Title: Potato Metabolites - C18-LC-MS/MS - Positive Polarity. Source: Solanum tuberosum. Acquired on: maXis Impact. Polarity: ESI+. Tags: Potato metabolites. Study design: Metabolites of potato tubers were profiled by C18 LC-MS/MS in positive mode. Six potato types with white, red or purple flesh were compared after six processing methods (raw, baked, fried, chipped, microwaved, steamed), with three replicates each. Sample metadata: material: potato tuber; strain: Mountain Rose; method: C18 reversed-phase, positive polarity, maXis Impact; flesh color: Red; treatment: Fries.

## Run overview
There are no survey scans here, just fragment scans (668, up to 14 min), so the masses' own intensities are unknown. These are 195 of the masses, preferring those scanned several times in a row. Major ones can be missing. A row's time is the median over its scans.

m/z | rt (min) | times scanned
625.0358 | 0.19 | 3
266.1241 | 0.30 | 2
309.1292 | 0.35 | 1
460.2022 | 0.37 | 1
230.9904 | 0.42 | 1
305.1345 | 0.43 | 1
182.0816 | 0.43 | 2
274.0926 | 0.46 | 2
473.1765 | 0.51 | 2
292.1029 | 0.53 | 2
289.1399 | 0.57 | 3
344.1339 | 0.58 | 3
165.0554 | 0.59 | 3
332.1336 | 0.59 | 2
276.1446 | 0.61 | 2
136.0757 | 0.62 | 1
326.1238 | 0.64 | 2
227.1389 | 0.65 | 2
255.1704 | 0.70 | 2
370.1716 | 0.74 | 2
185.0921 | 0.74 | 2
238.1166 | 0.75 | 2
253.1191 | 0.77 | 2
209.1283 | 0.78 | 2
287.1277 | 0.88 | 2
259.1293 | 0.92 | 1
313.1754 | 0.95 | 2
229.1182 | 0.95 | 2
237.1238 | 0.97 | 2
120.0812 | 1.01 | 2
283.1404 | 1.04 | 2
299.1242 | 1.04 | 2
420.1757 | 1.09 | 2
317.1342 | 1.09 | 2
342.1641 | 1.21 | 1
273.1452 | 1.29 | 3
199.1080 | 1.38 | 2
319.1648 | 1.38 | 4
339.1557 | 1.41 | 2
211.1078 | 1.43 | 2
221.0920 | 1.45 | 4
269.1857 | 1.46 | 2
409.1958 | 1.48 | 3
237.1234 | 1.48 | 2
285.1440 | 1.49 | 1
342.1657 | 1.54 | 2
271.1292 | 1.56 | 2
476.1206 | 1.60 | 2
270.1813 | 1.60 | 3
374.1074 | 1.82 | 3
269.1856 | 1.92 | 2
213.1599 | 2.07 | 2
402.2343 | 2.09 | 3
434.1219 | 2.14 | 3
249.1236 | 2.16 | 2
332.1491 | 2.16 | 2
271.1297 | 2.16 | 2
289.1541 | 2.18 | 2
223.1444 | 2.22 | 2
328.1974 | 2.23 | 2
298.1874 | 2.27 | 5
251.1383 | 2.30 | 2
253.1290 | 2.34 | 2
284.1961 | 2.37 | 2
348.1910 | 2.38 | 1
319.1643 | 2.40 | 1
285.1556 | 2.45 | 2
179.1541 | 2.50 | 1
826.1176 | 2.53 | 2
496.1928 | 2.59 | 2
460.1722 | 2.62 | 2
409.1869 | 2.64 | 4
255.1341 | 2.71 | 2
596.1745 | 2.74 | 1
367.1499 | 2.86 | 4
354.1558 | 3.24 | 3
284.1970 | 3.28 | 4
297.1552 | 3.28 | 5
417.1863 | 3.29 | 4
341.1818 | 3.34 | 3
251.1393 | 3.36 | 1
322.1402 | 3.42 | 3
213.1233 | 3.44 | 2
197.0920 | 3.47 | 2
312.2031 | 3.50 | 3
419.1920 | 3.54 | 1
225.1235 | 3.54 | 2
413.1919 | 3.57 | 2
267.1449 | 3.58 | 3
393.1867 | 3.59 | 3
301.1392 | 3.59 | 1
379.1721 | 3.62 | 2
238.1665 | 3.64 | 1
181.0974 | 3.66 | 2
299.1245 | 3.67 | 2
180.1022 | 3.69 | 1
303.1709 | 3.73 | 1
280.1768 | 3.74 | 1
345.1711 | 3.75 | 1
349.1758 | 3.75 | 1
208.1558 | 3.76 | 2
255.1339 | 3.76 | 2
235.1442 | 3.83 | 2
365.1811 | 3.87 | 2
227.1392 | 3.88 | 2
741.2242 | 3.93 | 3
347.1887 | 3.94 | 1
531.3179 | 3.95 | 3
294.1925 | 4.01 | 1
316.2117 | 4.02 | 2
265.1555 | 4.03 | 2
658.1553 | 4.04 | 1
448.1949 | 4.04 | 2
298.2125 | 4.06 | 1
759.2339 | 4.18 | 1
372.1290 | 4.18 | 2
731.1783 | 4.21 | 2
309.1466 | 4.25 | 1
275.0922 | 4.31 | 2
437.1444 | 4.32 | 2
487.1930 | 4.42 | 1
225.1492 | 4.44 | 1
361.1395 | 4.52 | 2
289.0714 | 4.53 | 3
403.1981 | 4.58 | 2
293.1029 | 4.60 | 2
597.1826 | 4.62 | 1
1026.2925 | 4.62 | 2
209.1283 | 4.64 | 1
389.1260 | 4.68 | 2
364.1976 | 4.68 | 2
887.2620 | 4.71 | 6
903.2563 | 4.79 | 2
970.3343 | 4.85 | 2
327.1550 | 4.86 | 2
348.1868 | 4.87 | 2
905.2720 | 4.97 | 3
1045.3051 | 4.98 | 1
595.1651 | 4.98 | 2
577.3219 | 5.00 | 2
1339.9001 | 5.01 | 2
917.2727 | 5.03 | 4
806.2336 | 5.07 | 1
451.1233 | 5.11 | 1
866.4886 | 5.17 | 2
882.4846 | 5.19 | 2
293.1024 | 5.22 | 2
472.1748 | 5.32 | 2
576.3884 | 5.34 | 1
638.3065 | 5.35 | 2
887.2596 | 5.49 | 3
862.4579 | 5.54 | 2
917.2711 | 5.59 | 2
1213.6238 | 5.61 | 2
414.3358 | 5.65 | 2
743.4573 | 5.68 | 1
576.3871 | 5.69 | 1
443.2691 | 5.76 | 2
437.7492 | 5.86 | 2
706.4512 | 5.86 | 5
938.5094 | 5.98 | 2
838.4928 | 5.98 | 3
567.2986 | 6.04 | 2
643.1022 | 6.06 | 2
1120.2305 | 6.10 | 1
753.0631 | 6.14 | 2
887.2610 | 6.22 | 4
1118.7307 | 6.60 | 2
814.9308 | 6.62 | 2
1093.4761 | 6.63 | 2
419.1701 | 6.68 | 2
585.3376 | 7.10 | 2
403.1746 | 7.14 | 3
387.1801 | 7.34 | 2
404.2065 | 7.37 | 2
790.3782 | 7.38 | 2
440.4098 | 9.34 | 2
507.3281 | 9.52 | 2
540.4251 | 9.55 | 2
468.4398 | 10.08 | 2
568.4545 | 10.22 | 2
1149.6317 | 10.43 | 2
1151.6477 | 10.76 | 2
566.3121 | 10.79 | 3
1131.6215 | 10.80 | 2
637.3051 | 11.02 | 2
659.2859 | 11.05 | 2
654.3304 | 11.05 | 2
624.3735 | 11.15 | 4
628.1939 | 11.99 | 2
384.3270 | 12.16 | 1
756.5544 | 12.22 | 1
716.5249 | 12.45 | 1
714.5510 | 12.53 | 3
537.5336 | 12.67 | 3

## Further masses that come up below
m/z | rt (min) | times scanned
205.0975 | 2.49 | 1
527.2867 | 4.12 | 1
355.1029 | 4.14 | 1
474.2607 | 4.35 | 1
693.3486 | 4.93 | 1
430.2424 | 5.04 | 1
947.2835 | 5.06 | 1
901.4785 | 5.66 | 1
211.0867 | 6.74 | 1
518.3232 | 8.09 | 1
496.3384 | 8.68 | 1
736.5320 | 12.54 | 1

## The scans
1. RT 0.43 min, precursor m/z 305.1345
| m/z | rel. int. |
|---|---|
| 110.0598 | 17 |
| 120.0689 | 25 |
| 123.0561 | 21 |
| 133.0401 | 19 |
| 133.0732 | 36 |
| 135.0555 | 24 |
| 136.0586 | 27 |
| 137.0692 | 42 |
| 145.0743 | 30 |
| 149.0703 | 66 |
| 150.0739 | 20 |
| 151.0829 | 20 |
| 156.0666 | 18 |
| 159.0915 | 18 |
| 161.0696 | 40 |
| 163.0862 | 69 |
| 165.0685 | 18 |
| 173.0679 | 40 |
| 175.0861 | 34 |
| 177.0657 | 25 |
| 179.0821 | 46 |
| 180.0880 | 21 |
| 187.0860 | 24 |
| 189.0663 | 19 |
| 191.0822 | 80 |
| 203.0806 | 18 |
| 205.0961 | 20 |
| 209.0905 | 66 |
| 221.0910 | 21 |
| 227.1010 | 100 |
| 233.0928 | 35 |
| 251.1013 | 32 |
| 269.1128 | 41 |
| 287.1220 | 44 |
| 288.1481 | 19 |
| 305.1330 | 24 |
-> Likely Deoxyfructosazine, OCC(O)C(O)Cc1cnc(C(O)C(O)C(O)CO)cn1 or a close isomer (C12H20N2O7, [M+H]+). Likely class: Diazines.
Candidates for C12H20N2O7 [M+H]+, with the chance of each: Deoxyfructosazine, OCC(O)C(O)Cc1cnc(C(O)C(O)C(O)CO)cn1 18% | OCC(O)C(O)Cc1cncc(C(O)C(O)C(O)CO)n1 12% | something else 70%
Fragment ions: 305.1330: C12H21N2O7+ precursor | 287.1220: C12H19N2O6+ loss of H2O | 269.1128: C12H17N2O5+ loss of 2 H2O | 251.1013: C12H15N2O4+ loss of 3 H2O | 233.0928: C12H13N2O3+ | 227.1010: C10H15N2O4+ loss of C2H6O3 | 221.0910: C11H13N2O3+ | 209.0905: C10H13N2O3+ | 205.0961: C11H13N2O2+ | 203.0806: C11H11N2O2+ | 191.0822: C10H11N2O2+ | 189.0663: C10H9N2O2+ | 187.0860: C11H11N2O+ | 179.0821: C9H11N2O2+ | 177.0657: C9H9N2O2+ | 175.0861: C10H11N2O+ | 163.0862: C9H11N2O+ | 161.0696: C9H9N2O+ | 159.0915: C10H11N2+ | 156.0666: C7H10NO3+ loss of C5H11NO4 | 149.0703: C8H9N2O+ | 135.0555: C7H7N2O+ | 133.0401: C7H5N2O+ | 123.0561: C6H7N2O+ loss of C6H14O6 | 120.0689: C7H8N2+• | 110.0598: C6H8NO+ loss of C6H13NO6

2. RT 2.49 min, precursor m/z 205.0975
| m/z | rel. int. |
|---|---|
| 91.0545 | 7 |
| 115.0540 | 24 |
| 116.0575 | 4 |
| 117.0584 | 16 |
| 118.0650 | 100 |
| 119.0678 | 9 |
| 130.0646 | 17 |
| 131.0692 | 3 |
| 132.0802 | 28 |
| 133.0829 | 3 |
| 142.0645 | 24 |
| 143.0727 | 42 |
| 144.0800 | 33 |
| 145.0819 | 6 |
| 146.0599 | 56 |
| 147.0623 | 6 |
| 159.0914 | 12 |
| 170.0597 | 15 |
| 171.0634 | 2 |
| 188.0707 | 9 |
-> Putatively Tryptophan (C11H12N2O2, [M+H]+): NC(Cc1c[nH]c2ccccc12)C(=O)O No standard was run, so an isomer is possible. (Organoheterocyclic compounds / Indoles and derivatives).
Fragment ions: 188.0707: C11H10NO2+ loss of NH3 | 170.0597: C11H8NO+ loss of H2O + NH3 | 159.0914: C10H11N2+ tryptophan immonium | 146.0599: C9H8NO+ loss of C2H5NO | 144.0800: C10H10N+ loss of CH3NO2 | 143.0727: C10H9N+• | 142.0645: C10H8N+ loss of CH5NO2 | 132.0802: C9H10N+ loss of C2H3NO2 | 130.0646: C9H8N+ indolylmethyl (quinolinium) | 118.0650: C8H8N+ loss of C3H5NO2 | 117.0584: C8H7N+• | 115.0540: C9H7+ loss of C2H6N2O2 | 91.0545: C7H7+ loss of C4H6N2O2

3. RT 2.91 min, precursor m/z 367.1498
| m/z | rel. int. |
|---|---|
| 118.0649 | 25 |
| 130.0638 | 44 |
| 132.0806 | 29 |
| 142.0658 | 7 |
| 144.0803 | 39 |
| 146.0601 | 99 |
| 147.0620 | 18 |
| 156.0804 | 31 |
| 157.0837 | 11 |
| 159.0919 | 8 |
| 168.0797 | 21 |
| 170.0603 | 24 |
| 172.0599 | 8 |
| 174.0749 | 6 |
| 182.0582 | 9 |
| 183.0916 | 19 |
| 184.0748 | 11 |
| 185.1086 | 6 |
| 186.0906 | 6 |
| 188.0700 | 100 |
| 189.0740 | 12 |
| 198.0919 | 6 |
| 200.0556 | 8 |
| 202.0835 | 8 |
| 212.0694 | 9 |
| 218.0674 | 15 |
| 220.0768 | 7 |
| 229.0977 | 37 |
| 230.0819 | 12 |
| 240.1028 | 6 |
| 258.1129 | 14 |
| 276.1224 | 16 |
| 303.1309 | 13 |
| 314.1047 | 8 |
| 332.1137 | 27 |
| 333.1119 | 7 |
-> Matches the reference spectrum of 1-beta-D-Glucopyranosyl-L-tryptophan. Formula C17H22N2O7, ion [M+H]+, structure O=C(O)C(N)Cc1cn(C2OC(CO)C(O)C(O)C2O)c2ccccc12. No standard was run, so an isomer is possible. (Nucleoside and nucleotide analogues).
Fragment ions: 332.1137: C17H18NO6+ loss of H2O + NH3 | 303.1309: C13H21NO7+• | 276.1224: C15H18NO4+ loss of C2H5NO3 | 258.1129: C15H16NO3+ loss of C2H7NO4 | 240.1028: C15H14NO2+ | 230.0819: C13H12NO3+ loss of C4H11NO4 | 229.0977: C13H13N2O2+ loss of C4H10O5 | 220.0768: C15H10NO+ | 218.0674: C11H10N2O3+• | 198.0919: C13H12NO+ loss of C4H11NO6 | 188.0700: C11H10NO2+ loss of C6H13NO5 | 186.0906: C12H12NO+ loss of C5H11NO6 | 184.0748: C12H10NO+ loss of C5H13NO6 | 183.0916: C12H11N2+ loss of C5H12O7 | 172.0599: C7H10NO4+ loss of C10H13NO3 | 170.0603: C11H8NO+ loss of C6H15NO6 | 168.0797: C12H10N+ loss of C5H13NO7 | 159.0919: C10H11N2+ tryptophan immonium | 156.0804: C11H10N+ | 146.0601: C9H8NO+ | 144.0803: C10H10N+ | 132.0806: C9H10N+ | 130.0638: C9H8N+ indolylmethyl (quinolinium) | 118.0649: C8H8N+

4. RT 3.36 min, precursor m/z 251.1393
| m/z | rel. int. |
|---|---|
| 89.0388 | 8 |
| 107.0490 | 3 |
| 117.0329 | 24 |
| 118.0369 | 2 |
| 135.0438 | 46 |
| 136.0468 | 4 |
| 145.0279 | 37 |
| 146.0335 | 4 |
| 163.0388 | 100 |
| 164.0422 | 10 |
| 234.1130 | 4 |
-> [M+H]+ of C13H18N2O3, probably Caffeoyl putrescin, NCCCCNC(=O)C=Cc1ccc(O)c(O)c1. Likely class: Cinnamic acids and derivatives.
Candidates for C13H18N2O3 [M+H]+, with the chance of each: Caffeoyl putrescin, NCCCCNC(=O)C=Cc1ccc(O)c(O)c1 88% | something else 12%
Fragment ions: 163.0388: C9H7O3+ caffeoyl acylium | 135.0438: C8H7O2+ loss of C5H12N2O | 117.0329: C8H5O+ loss of C5H14N2O2 | 89.0388: C7H5+ loss of C6H14N2O3

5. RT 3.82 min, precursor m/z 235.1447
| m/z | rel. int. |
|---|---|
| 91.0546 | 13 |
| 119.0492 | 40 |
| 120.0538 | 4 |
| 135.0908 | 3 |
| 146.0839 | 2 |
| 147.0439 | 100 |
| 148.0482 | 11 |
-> C13H18N2O2, [M+H]+: Coumaroyl putrescin or an isomer (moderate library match). C(N)CCCNC(=O)C=Cc1ccc(O)cc1. Class: Phenylpropanoids and polyketides / Cinnamic acids and derivatives.
Fragment ions: 147.0439: C9H7O2+ loss of C4H12N2 | 119.0492: C8H7O+ loss of C5H12N2O | 91.0546: C7H7+ loss of C6H12N2O2

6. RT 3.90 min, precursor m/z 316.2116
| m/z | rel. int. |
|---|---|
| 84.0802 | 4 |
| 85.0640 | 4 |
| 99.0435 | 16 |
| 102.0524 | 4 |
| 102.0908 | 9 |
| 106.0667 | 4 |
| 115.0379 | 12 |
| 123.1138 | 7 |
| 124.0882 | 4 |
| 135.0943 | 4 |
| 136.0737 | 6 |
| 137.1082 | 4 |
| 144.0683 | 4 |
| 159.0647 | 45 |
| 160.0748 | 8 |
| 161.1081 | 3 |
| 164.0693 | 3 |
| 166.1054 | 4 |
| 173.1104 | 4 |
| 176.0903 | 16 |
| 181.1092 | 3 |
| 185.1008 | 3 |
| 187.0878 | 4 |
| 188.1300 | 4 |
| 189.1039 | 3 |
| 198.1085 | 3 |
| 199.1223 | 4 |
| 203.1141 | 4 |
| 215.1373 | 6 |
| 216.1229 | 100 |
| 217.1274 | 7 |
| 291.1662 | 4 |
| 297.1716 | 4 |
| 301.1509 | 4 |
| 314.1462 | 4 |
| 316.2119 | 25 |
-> [M+H]+ of C16H29NO5; best candidate, uncertain: COC(=O)CCC(=O)OCCN1C(C)(C)CC(O)CC1(C)C.
Candidates for C16H29NO5 [M+H]+, with the chance of each: COC(=O)CCC(=O)OCCN1C(C)(C)CC(O)CC1(C)C 61% | C=C(CC(=O)OC)OOCCN1C(C)(C)CC(O)CC1(C)C 6% | COC(=O)CCC(=O)OCCN1C(C)(C)CCC(O)C1(C)C 3% | something else 30%
Fragment ions: 316.2119: C16H30NO5+ precursor | 216.1229: C10H18NO4+ loss of C6H12O | 176.0903: C7H14NO4+ loss of C9H16O | 160.0748: C10H10NO+ | 159.0647: C7H11O4+ loss of C9H19NO | 115.0379: C5H7O3+ | 102.0908: C5H12NO+ | 99.0435: C5H7O2+

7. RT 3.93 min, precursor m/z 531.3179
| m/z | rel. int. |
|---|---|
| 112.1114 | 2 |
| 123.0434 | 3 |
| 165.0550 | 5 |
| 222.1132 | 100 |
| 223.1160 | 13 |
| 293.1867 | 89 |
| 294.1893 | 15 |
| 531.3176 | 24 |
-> [M+H]+ of C28H42N4O6, probably Kukoamine A, O=C(CCc1ccc(O)c(O)c1)NCCCNCCCCNCCCNC(=O)CCc1ccc(O)c(O)c1. Likely class: Phenols.
Candidates for C28H42N4O6 [M+H]+, with the chance of each: Kukoamine A, O=C(CCc1ccc(O)c(O)c1)NCCCNCCCCNCCCNC(=O)CCc1ccc(O)c(O)c1 80% | Kukoamine B, NCCCN(CCCCNCCCNC(=O)CCc1ccc(O)c(O)c1)C(=O)CCc1ccc(O)c(O)c1 14% | something else 6%
Fragment ions: 531.3176: C28H43N4O6+ precursor | 293.1867: C16H25N2O3+ | 222.1132: C12H16NO3+ | 165.0550: C9H9O3+

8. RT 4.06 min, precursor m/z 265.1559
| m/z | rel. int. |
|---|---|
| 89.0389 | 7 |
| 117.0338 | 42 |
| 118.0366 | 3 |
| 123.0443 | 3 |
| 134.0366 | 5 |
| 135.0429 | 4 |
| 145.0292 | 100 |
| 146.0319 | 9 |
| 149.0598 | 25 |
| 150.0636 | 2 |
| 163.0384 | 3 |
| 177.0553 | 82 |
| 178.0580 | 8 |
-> Neutral formula C14H20N2O3 ([M+H]+); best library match Feruloylputrescine, SMILES COc1cc(C=CC(=O)NCCCCN)ccc1O. Regioisomers cannot be ruled out by MS2. (Phenylpropanoids and polyketides > Cinnamic acids and derivatives).
Fragment ions: 177.0553: C10H9O3+ feruloyl acylium | 163.0384: C9H7O3+ caffeoyl acylium | 149.0598: C9H9O2+ loss of C5H12N2O | 145.0292: C9H5O2+ | 135.0429: C8H7O2+ loss of C6H14N2O | 117.0338: C8H5O+ loss of C6H16N2O2 | 89.0389: C7H5+ loss of C7H16N2O3

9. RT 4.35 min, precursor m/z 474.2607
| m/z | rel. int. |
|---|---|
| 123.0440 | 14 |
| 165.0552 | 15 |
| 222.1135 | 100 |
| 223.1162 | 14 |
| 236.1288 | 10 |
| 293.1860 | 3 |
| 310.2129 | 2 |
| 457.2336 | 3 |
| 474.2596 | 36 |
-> [M+H]+ of C25H35N3O6, probably Di-dihydrocaffeoyl spermidine, O=C(CCc1ccc(O)c(O)c1)NCCCCNCCCNC(=O)CCc1ccc(O)c(O)c1. Likely class: Phenols.
Candidates for C25H35N3O6 [M+H]+, with the chance of each: Di-dihydrocaffeoyl spermidine, O=C(CCc1ccc(O)c(O)c1)NCCCCNCCCNC(=O)CCc1ccc(O)c(O)c1 81% | NCCCCN(CCCNC(=O)CCc1ccc(O)c(O)c1)C(=O)CCc1ccc(O)c(O)c1 6% | NCCCNCCCCN(C(=O)CCc1ccc(O)c(O)c1)C(=O)CCc1ccc(O)c(O)c1 3% | NCCCN(CCCCNC(=O)CCc1ccc(O)c(O)c1)C(=O)CCc1ccc(O)c(O)c1 3% | something else 7%
Fragment ions: 474.2596: C25H36N3O6+ precursor | 236.1288: C13H18NO3+ | 222.1135: C12H16NO3+ | 165.0552: C9H9O3+ | 123.0440: C7H7O2+

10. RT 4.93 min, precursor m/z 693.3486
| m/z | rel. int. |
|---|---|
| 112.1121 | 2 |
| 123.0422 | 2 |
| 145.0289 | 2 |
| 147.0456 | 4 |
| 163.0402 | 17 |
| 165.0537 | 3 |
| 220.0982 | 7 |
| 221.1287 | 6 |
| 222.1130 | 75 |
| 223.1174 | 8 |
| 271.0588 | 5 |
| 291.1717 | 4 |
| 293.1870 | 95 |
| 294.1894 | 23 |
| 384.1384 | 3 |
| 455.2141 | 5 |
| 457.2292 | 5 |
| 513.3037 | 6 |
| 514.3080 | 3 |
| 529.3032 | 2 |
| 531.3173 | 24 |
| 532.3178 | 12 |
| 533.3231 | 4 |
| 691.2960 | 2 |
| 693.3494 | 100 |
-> [M+H]+ of C37H48N4O9, probably O=C(C=Cc1ccc(O)c(O)c1)NCCCN(CCCCNCCCNC(=O)CCc1ccc(O)c(O)c1)C(=O)CCc1ccc(O)c(O)c1. Likely class: Phenols.
Candidates for C37H48N4O9 [M+H]+, with the chance of each: O=C(C=Cc1ccc(O)c(O)c1)NCCCN(CCCCNCCCNC(=O)CCc1ccc(O)c(O)c1)C(=O)CCc1ccc(O)c(O)c1 73% | something else 27%
Fragment ions: 693.3494: C37H49N4O9+ precursor | 457.2292: C20H33N4O8+ | 293.1870: C16H25N2O3+ | 291.1717: C16H23N2O3+ | 271.0588: C15H11O5+ | 222.1130: C12H16NO3+ | 221.1287: C12H17N2O2+ | 220.0982: C12H14NO3+

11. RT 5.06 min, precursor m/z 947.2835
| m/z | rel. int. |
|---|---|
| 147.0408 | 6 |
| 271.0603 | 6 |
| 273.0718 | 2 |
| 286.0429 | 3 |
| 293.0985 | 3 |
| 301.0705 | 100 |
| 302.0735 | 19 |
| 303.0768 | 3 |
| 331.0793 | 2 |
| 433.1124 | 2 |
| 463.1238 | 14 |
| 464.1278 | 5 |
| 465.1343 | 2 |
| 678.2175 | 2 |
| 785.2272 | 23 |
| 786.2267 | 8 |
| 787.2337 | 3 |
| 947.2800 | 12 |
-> Tentatively COc1cc(C=CC(=O)OC2C(C)OC(OCC3OC(Oc4cc5c(OC6OC(CO)C(O)C(O)C6O)cc(O)cc5[o+]c4-c4ccc(O)c(OC)c4)C(O)C(O)C3O)C(O)C2O)ccc1O or a related isomer (C44H51O23, [M]+). Likely class: Flavonoids.
Candidates for C44H51O23 [M]+, with the chance of each: COc1cc(C=CC(=O)OC2C(C)OC(OCC3OC(Oc4cc5c(OC6OC(CO)C(O)C(O)C6O)cc(O)cc5[o+]c4-c4ccc(O)c(OC)c4)C(O)C(O)C3O)C(O)C2O)ccc1O 16% | something else 84%
Fragment ions: 947.2800: C44H51O23+ precursor | 785.2272: C38H41O18+ loss of C6H10O5 | 463.1238: C22H23O11+ | 301.0705: C16H13O6+ | 271.0603: C15H11O5+

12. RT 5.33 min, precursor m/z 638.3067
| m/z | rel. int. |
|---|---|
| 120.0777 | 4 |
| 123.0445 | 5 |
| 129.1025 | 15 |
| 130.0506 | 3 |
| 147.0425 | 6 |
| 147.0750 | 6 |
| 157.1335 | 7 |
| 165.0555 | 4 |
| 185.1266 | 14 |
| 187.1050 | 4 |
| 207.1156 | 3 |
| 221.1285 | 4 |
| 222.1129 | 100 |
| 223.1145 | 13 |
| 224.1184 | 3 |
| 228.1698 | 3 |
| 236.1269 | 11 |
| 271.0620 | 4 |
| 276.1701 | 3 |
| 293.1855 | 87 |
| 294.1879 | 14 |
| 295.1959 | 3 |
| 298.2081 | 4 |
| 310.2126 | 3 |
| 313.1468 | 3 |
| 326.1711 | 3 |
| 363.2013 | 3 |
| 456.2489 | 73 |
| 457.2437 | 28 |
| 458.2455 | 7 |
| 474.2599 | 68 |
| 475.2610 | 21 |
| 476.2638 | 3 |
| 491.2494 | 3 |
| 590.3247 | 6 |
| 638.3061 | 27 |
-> [M+H]+ of C34H43N3O9; best candidate, uncertain: O=C(CCc1ccc(O)c(O)c1)NCCCCN(CCCNC(=O)CCc1ccc(O)c(O)c1)C(=O)CCc1ccc(O)c(O)c1. Likely class: Phenols.
Candidates for C34H43N3O9 [M+H]+, with the chance of each: O=C(CCc1ccc(O)c(O)c1)NCCCCN(CCCNC(=O)CCc1ccc(O)c(O)c1)C(=O)CCc1ccc(O)c(O)c1 57% | something else 43%
Fragment ions: 638.3061: C34H44N3O9+ precursor | 457.2437: C23H37O9+ loss of C11H7N3 | 456.2489: C25H34N3O5+ loss of C9H10O4 | 293.1855: C16H25N2O3+ | 236.1269: C13H18NO3+ | 222.1129: C12H16NO3+ | 165.0555: C9H9O3+ | 157.1335: C8H17N2O+ | 129.1025: C6H13N2O+ | 123.0445: C7H7O2+

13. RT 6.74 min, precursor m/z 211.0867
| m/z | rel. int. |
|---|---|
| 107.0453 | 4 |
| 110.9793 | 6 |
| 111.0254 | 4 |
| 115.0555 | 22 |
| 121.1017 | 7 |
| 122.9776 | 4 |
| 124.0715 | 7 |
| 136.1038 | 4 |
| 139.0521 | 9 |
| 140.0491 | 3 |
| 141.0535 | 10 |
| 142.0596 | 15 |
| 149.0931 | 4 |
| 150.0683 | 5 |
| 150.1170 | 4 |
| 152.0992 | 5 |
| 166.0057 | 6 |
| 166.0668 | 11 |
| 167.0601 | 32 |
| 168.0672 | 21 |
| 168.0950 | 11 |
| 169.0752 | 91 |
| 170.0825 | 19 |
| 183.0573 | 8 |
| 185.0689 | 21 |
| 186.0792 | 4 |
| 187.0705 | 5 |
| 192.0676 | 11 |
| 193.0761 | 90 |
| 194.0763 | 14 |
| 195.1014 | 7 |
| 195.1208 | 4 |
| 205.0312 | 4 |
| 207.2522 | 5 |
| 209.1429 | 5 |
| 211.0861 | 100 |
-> [M+H]+ of C13H10N2O, probably 1-acetyl beta carboline, CC(=O)c1nccc2c1[nH]c1ccccc12. Likely class: Harmala alkaloids. This scan alone may not settle the call.
Candidates for C13H10N2O [M+H]+, with the chance of each: 1-acetyl beta carboline, CC(=O)c1nccc2c1[nH]c1ccccc12 88% | something else 12%
Fragment ions: 211.0861: C13H11N2O+ precursor | 193.0761: C13H9N2+ loss of H2O | 192.0676: C13H8N2+• | 170.0825: C11H10N2+• | 169.0752: C11H9N2+ loss of C2H2O | 168.0672: C11H8N2+• | 167.0601: C11H7N2+ loss of C2H4O

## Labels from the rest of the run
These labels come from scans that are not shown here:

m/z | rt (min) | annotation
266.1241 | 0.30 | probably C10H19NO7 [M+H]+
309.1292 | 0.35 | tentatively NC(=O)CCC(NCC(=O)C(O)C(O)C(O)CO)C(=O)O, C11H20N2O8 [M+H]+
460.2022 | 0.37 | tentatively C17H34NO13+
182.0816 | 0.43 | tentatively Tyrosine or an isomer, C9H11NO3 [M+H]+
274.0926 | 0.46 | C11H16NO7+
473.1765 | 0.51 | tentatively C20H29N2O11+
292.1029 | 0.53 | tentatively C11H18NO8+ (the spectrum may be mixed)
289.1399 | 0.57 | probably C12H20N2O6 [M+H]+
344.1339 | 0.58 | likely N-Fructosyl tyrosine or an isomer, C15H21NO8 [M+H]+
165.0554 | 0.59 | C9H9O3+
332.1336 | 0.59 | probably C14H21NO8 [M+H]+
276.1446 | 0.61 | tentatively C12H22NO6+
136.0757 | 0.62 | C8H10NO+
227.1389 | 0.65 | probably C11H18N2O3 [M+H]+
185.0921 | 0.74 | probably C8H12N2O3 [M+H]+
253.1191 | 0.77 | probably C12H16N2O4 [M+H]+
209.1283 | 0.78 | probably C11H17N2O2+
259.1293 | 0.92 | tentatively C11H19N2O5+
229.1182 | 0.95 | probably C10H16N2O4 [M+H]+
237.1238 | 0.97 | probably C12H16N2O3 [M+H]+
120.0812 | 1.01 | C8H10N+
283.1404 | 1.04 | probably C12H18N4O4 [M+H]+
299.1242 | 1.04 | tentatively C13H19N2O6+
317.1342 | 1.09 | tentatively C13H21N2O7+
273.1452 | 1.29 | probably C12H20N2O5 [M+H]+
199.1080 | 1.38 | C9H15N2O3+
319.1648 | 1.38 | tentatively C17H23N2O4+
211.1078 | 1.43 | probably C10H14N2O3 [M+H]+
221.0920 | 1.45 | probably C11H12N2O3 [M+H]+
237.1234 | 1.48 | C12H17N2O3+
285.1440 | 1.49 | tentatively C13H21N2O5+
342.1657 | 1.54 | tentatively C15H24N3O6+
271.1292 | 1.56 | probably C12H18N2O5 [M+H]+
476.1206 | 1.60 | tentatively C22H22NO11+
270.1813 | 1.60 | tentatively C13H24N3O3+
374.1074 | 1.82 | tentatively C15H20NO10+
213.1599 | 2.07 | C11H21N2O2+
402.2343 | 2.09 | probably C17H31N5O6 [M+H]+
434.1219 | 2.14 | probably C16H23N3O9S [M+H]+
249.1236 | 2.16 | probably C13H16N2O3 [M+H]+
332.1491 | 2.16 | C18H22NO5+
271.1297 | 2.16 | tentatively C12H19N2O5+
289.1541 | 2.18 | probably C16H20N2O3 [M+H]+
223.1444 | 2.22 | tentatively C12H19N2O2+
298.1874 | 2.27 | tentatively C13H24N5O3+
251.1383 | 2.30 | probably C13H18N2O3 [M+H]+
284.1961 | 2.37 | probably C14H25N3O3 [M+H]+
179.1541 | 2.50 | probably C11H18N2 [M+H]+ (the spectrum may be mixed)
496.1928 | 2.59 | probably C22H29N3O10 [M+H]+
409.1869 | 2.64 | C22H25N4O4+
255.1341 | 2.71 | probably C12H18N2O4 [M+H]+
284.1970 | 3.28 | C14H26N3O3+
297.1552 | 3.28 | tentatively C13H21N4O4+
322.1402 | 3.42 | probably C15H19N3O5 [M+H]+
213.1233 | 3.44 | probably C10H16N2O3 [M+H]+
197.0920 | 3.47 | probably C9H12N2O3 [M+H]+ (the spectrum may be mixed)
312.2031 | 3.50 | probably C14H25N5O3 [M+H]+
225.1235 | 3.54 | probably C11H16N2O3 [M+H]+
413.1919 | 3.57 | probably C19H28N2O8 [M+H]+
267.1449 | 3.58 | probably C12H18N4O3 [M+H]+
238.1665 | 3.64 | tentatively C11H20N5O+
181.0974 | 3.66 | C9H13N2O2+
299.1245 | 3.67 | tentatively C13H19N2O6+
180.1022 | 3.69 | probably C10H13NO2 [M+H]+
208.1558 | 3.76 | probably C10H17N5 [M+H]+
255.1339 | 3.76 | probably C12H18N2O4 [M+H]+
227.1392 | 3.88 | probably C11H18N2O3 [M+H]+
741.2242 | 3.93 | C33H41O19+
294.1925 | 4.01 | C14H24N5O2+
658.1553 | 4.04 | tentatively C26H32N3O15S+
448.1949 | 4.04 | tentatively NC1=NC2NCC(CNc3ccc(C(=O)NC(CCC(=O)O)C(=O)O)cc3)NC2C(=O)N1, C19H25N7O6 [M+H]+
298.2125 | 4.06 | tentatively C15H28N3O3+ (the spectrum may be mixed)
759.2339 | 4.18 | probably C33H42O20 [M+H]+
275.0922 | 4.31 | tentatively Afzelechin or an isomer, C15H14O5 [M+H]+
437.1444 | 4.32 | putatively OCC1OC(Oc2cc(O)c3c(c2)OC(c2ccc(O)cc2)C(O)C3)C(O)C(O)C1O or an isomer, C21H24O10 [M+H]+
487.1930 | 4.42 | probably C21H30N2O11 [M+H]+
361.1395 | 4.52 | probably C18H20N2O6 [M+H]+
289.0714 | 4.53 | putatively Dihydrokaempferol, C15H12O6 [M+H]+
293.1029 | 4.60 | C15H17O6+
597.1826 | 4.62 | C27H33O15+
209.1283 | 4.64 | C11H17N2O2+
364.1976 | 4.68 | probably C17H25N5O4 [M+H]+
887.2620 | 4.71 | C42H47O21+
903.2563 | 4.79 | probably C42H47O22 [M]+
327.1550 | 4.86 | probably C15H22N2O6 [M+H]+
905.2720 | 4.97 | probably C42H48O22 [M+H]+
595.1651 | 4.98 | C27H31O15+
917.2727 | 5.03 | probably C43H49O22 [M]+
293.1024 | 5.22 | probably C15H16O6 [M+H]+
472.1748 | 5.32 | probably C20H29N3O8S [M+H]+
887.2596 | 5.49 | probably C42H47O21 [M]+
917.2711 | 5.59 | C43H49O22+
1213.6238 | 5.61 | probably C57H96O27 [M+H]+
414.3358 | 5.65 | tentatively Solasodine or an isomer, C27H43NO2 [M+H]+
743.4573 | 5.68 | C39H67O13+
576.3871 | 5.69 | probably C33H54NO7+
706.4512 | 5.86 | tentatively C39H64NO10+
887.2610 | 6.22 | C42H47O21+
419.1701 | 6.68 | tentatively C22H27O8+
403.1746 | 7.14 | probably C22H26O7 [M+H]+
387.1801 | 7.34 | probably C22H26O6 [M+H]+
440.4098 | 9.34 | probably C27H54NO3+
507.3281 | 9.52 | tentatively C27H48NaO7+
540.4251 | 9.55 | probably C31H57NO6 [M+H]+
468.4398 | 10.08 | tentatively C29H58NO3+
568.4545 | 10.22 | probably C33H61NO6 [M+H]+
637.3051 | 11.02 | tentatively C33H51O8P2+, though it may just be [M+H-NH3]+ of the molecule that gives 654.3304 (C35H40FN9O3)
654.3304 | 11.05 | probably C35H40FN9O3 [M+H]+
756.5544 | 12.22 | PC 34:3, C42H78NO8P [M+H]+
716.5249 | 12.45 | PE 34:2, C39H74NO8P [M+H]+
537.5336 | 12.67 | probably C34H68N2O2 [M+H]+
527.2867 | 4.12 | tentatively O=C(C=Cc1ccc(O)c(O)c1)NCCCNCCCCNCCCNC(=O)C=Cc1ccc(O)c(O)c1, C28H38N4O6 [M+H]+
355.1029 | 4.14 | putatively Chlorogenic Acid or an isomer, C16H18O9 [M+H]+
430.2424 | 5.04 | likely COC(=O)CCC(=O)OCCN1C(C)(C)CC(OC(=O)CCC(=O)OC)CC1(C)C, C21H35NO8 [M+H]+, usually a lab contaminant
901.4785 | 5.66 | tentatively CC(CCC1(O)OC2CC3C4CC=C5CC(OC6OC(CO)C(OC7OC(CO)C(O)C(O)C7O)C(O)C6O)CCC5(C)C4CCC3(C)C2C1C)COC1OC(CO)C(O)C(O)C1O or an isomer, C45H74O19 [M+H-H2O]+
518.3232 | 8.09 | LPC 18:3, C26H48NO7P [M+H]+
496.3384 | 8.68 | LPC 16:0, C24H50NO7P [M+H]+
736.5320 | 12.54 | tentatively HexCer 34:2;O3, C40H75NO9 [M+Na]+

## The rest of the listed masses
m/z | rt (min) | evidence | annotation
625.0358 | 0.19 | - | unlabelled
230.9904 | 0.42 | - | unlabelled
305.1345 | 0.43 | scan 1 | likely Deoxyfructosazine or an isomer, C12H20N2O7 [M+H]+
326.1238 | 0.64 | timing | probably [M+H-H2O]+ of the molecule that gives 344.1339 (likely N-Fructosyl tyrosine or an isomer)
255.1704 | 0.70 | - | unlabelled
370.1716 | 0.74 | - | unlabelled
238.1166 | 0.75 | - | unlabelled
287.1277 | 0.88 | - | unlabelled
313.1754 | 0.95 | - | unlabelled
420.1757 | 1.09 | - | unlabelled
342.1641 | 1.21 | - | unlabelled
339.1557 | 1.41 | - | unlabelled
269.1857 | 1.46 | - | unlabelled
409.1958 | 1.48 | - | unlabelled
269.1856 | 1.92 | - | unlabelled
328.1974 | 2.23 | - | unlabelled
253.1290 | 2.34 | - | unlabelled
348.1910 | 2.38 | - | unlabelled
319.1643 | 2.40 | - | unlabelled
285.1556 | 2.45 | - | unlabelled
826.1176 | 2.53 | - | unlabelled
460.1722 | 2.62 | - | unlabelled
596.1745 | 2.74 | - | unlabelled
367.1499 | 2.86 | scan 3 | putatively 1-beta-D-Glucopyranosyl-L-tryptophan, C17H22N2O7 [M+H]+
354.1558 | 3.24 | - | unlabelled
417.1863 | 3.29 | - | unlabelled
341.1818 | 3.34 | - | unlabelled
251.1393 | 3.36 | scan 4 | likely Caffeoyl putrescin, C13H18N2O3 [M+H]+
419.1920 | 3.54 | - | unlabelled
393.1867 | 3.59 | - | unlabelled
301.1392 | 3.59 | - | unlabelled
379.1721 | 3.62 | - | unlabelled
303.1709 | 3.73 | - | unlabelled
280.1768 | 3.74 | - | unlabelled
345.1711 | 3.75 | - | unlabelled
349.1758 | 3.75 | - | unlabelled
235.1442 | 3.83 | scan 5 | tentatively Coumaroyl putrescin or an isomer, C13H18N2O2 [M+H]+
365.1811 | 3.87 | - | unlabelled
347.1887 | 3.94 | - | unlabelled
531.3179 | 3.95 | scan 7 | likely Kukoamine A, C28H42N4O6 [M+H]+
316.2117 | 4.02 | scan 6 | tentatively COC(=O)CCC(=O)OCCN1C(C)(C)CC(O)CC1(C)C, C16H29NO5 [M+H]+, usually a lab contaminant
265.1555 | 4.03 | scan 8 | putatively Feruloylputrescine, C14H20N2O3 [M+H]+
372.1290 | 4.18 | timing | probably [M+NH4]+ of the molecule that gives 355.1029 (putatively Chlorogenic Acid or an isomer)
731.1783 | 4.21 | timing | probably [2M+Na]+ of the molecule that gives 355.1029 (putatively Chlorogenic Acid or an isomer)
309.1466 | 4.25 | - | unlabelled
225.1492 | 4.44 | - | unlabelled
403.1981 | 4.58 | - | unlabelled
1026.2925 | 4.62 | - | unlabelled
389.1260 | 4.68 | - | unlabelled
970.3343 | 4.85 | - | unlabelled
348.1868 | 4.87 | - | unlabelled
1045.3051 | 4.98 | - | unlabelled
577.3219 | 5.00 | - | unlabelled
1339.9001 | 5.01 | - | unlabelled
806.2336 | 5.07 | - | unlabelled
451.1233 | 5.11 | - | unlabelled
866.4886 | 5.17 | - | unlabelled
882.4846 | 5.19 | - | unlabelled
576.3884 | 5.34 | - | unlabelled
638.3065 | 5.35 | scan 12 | tentatively O=C(CCc1ccc(O)c(O)c1)NCCCCN(CCCNC(=O)CCc1ccc(O)c(O)c1)C(=O)CCc1ccc(O)c(O)c1, C34H43N3O9 [M+H]+
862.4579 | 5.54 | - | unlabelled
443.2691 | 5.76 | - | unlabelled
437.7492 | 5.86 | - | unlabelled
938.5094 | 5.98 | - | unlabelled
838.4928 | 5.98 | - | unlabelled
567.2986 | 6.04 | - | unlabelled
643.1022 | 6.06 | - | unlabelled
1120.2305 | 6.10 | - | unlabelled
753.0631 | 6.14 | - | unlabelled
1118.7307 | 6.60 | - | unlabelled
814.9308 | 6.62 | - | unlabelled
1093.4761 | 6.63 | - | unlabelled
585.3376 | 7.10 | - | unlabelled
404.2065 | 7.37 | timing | probably [M+NH4]+ of the molecule that gives 387.1801 (C22H26O6)
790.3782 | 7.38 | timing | probably [2M+NH4]+ of the molecule that gives 387.1801 (C22H26O6)
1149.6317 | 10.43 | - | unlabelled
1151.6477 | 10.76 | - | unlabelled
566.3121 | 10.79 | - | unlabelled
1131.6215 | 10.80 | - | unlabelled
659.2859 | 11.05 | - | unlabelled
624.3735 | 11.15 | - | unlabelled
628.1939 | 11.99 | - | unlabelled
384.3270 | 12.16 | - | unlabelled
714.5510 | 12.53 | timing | probably [M+H]+ of the molecule that gives 736.5320 (tentatively HexCer 34:2;O3)
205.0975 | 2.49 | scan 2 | putatively Tryptophan, C11H12N2O2 [M+H]+
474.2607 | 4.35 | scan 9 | likely Di-dihydrocaffeoyl spermidine, C25H35N3O6 [M+H]+
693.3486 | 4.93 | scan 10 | likely O=C(C=Cc1ccc(O)c(O)c1)NCCCN(CCCCNCCCNC(=O)CCc1ccc(O)c(O)c1)C(=O)CCc1ccc(O)c(O)c1, C37H48N4O9 [M+H]+
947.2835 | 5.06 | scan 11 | tentatively COc1cc(C=CC(=O)OC2C(C)OC(OCC3OC(Oc4cc5c(OC6OC(CO)C(O)C(O)C6O)cc(O)cc5[o+]c4-c4ccc(O)c(OC)c4)C(O)C(O)C3O)C(O)C2O)ccc1O or an isomer, C44H51O23 [M]+
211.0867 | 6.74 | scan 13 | likely 1-acetyl beta carboline, C13H10N2O [M+H]+

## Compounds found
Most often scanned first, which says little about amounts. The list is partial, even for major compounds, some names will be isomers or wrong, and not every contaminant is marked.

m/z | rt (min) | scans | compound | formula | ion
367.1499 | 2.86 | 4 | putatively 1-beta-D-Glucopyranosyl-L-tryptophan | C17H22N2O7 | [M+H]+
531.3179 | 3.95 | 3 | likely Kukoamine A | C28H42N4O6 | [M+H]+
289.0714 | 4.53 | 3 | putatively Dihydrokaempferol | C15H12O6 | [M+H]+
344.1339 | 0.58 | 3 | likely N-Fructosyl tyrosine or an isomer | C15H21NO8 | [M+H]+
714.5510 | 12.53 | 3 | tentatively HexCer 34:2;O3 | C40H75NO9 | probably [M+H]+
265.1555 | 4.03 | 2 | putatively Feruloylputrescine | C14H20N2O3 | [M+H]+
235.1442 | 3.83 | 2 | tentatively Coumaroyl putrescin or an isomer | C13H18N2O2 | [M+H]+
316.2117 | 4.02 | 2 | tentatively COC(=O)CCC(=O)OCCN1C(C)(C)CC(O)CC1(C)C, usually a lab contaminant | C16H29NO5 | [M+H]+
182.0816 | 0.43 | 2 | tentatively Tyrosine or an isomer | C9H11NO3 | [M+H]+
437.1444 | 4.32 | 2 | putatively OCC1OC(Oc2cc(O)c3c(c2)OC(c2ccc(O)cc2)C(O)C3)C(O)C(O)C1O or an isomer | C21H24O10 | [M+H]+
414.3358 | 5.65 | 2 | tentatively Solasodine or an isomer | C27H43NO2 | [M+H]+
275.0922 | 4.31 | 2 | tentatively Afzelechin or an isomer | C15H14O5 | [M+H]+
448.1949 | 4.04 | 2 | tentatively NC1=NC2NCC(CNc3ccc(C(=O)NC(CCC(=O)O)C(=O)O)cc3)NC2C(=O)N1 | C19H25N7O6 | [M+H]+
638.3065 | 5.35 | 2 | tentatively O=C(CCc1ccc(O)c(O)c1)NCCCCN(CCCNC(=O)CCc1ccc(O)c(O)c1)C(=O)CCc1ccc(O)c(O)c1 | C34H43N3O9 | [M+H]+
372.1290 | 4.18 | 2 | putatively Chlorogenic Acid or an isomer | C16H18O9 | probably [M+NH4]+
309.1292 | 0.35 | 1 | tentatively NC(=O)CCC(NCC(=O)C(O)C(O)C(O)CO)C(=O)O | C11H20N2O8 | [M+H]+
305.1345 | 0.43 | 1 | likely Deoxyfructosazine or an isomer | C12H20N2O7 | [M+H]+
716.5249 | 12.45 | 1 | PE 34:2 | C39H74NO8P | [M+H]+
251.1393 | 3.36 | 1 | likely Caffeoyl putrescin | C13H18N2O3 | [M+H]+
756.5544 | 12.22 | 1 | PC 34:3 | C42H78NO8P | [M+H]+
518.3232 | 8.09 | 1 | LPC 18:3 | C26H48NO7P | [M+H]+
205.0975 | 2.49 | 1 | putatively Tryptophan | C11H12N2O2 | [M+H]+
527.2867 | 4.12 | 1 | tentatively O=C(C=Cc1ccc(O)c(O)c1)NCCCNCCCCNCCCNC(=O)C=Cc1ccc(O)c(O)c1 | C28H38N4O6 | [M+H]+
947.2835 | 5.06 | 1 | tentatively COc1cc(C=CC(=O)OC2C(C)OC(OCC3OC(Oc4cc5c(OC6OC(CO)C(O)C(O)C6O)cc(O)cc5[o+]c4-c4ccc(O)c(OC)c4)C(O)C(O)C3O)C(O)C2O)ccc1O or an isomer | C44H51O23 | [M]+
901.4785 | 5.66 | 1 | tentatively CC(CCC1(O)OC2CC3C4CC=C5CC(OC6OC(CO)C(OC7OC(CO)C(O)C(O)C7O)C(O)C6O)CCC5(C)C4CCC3(C)C2C1C)COC1OC(CO)C(O)C(O)C1O or an isomer | C45H74O19 | [M+H-H2O]+
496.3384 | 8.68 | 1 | LPC 16:0 | C24H50NO7P | [M+H]+
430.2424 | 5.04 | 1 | likely COC(=O)CCC(=O)OCCN1C(C)(C)CC(OC(=O)CCC(=O)OC)CC1(C)C, usually a lab contaminant | C21H35NO8 | [M+H]+
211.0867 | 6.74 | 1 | likely 1-acetyl beta carboline | C13H10N2O | [M+H]+
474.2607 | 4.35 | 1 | likely Di-dihydrocaffeoyl spermidine | C25H35N3O6 | [M+H]+
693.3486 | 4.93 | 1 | likely O=C(C=Cc1ccc(O)c(O)c1)NCCCN(CCCCNCCCNC(=O)CCc1ccc(O)c(O)c1)C(=O)CCc1ccc(O)c(O)c1 | C37H48N4O9 | [M+H]+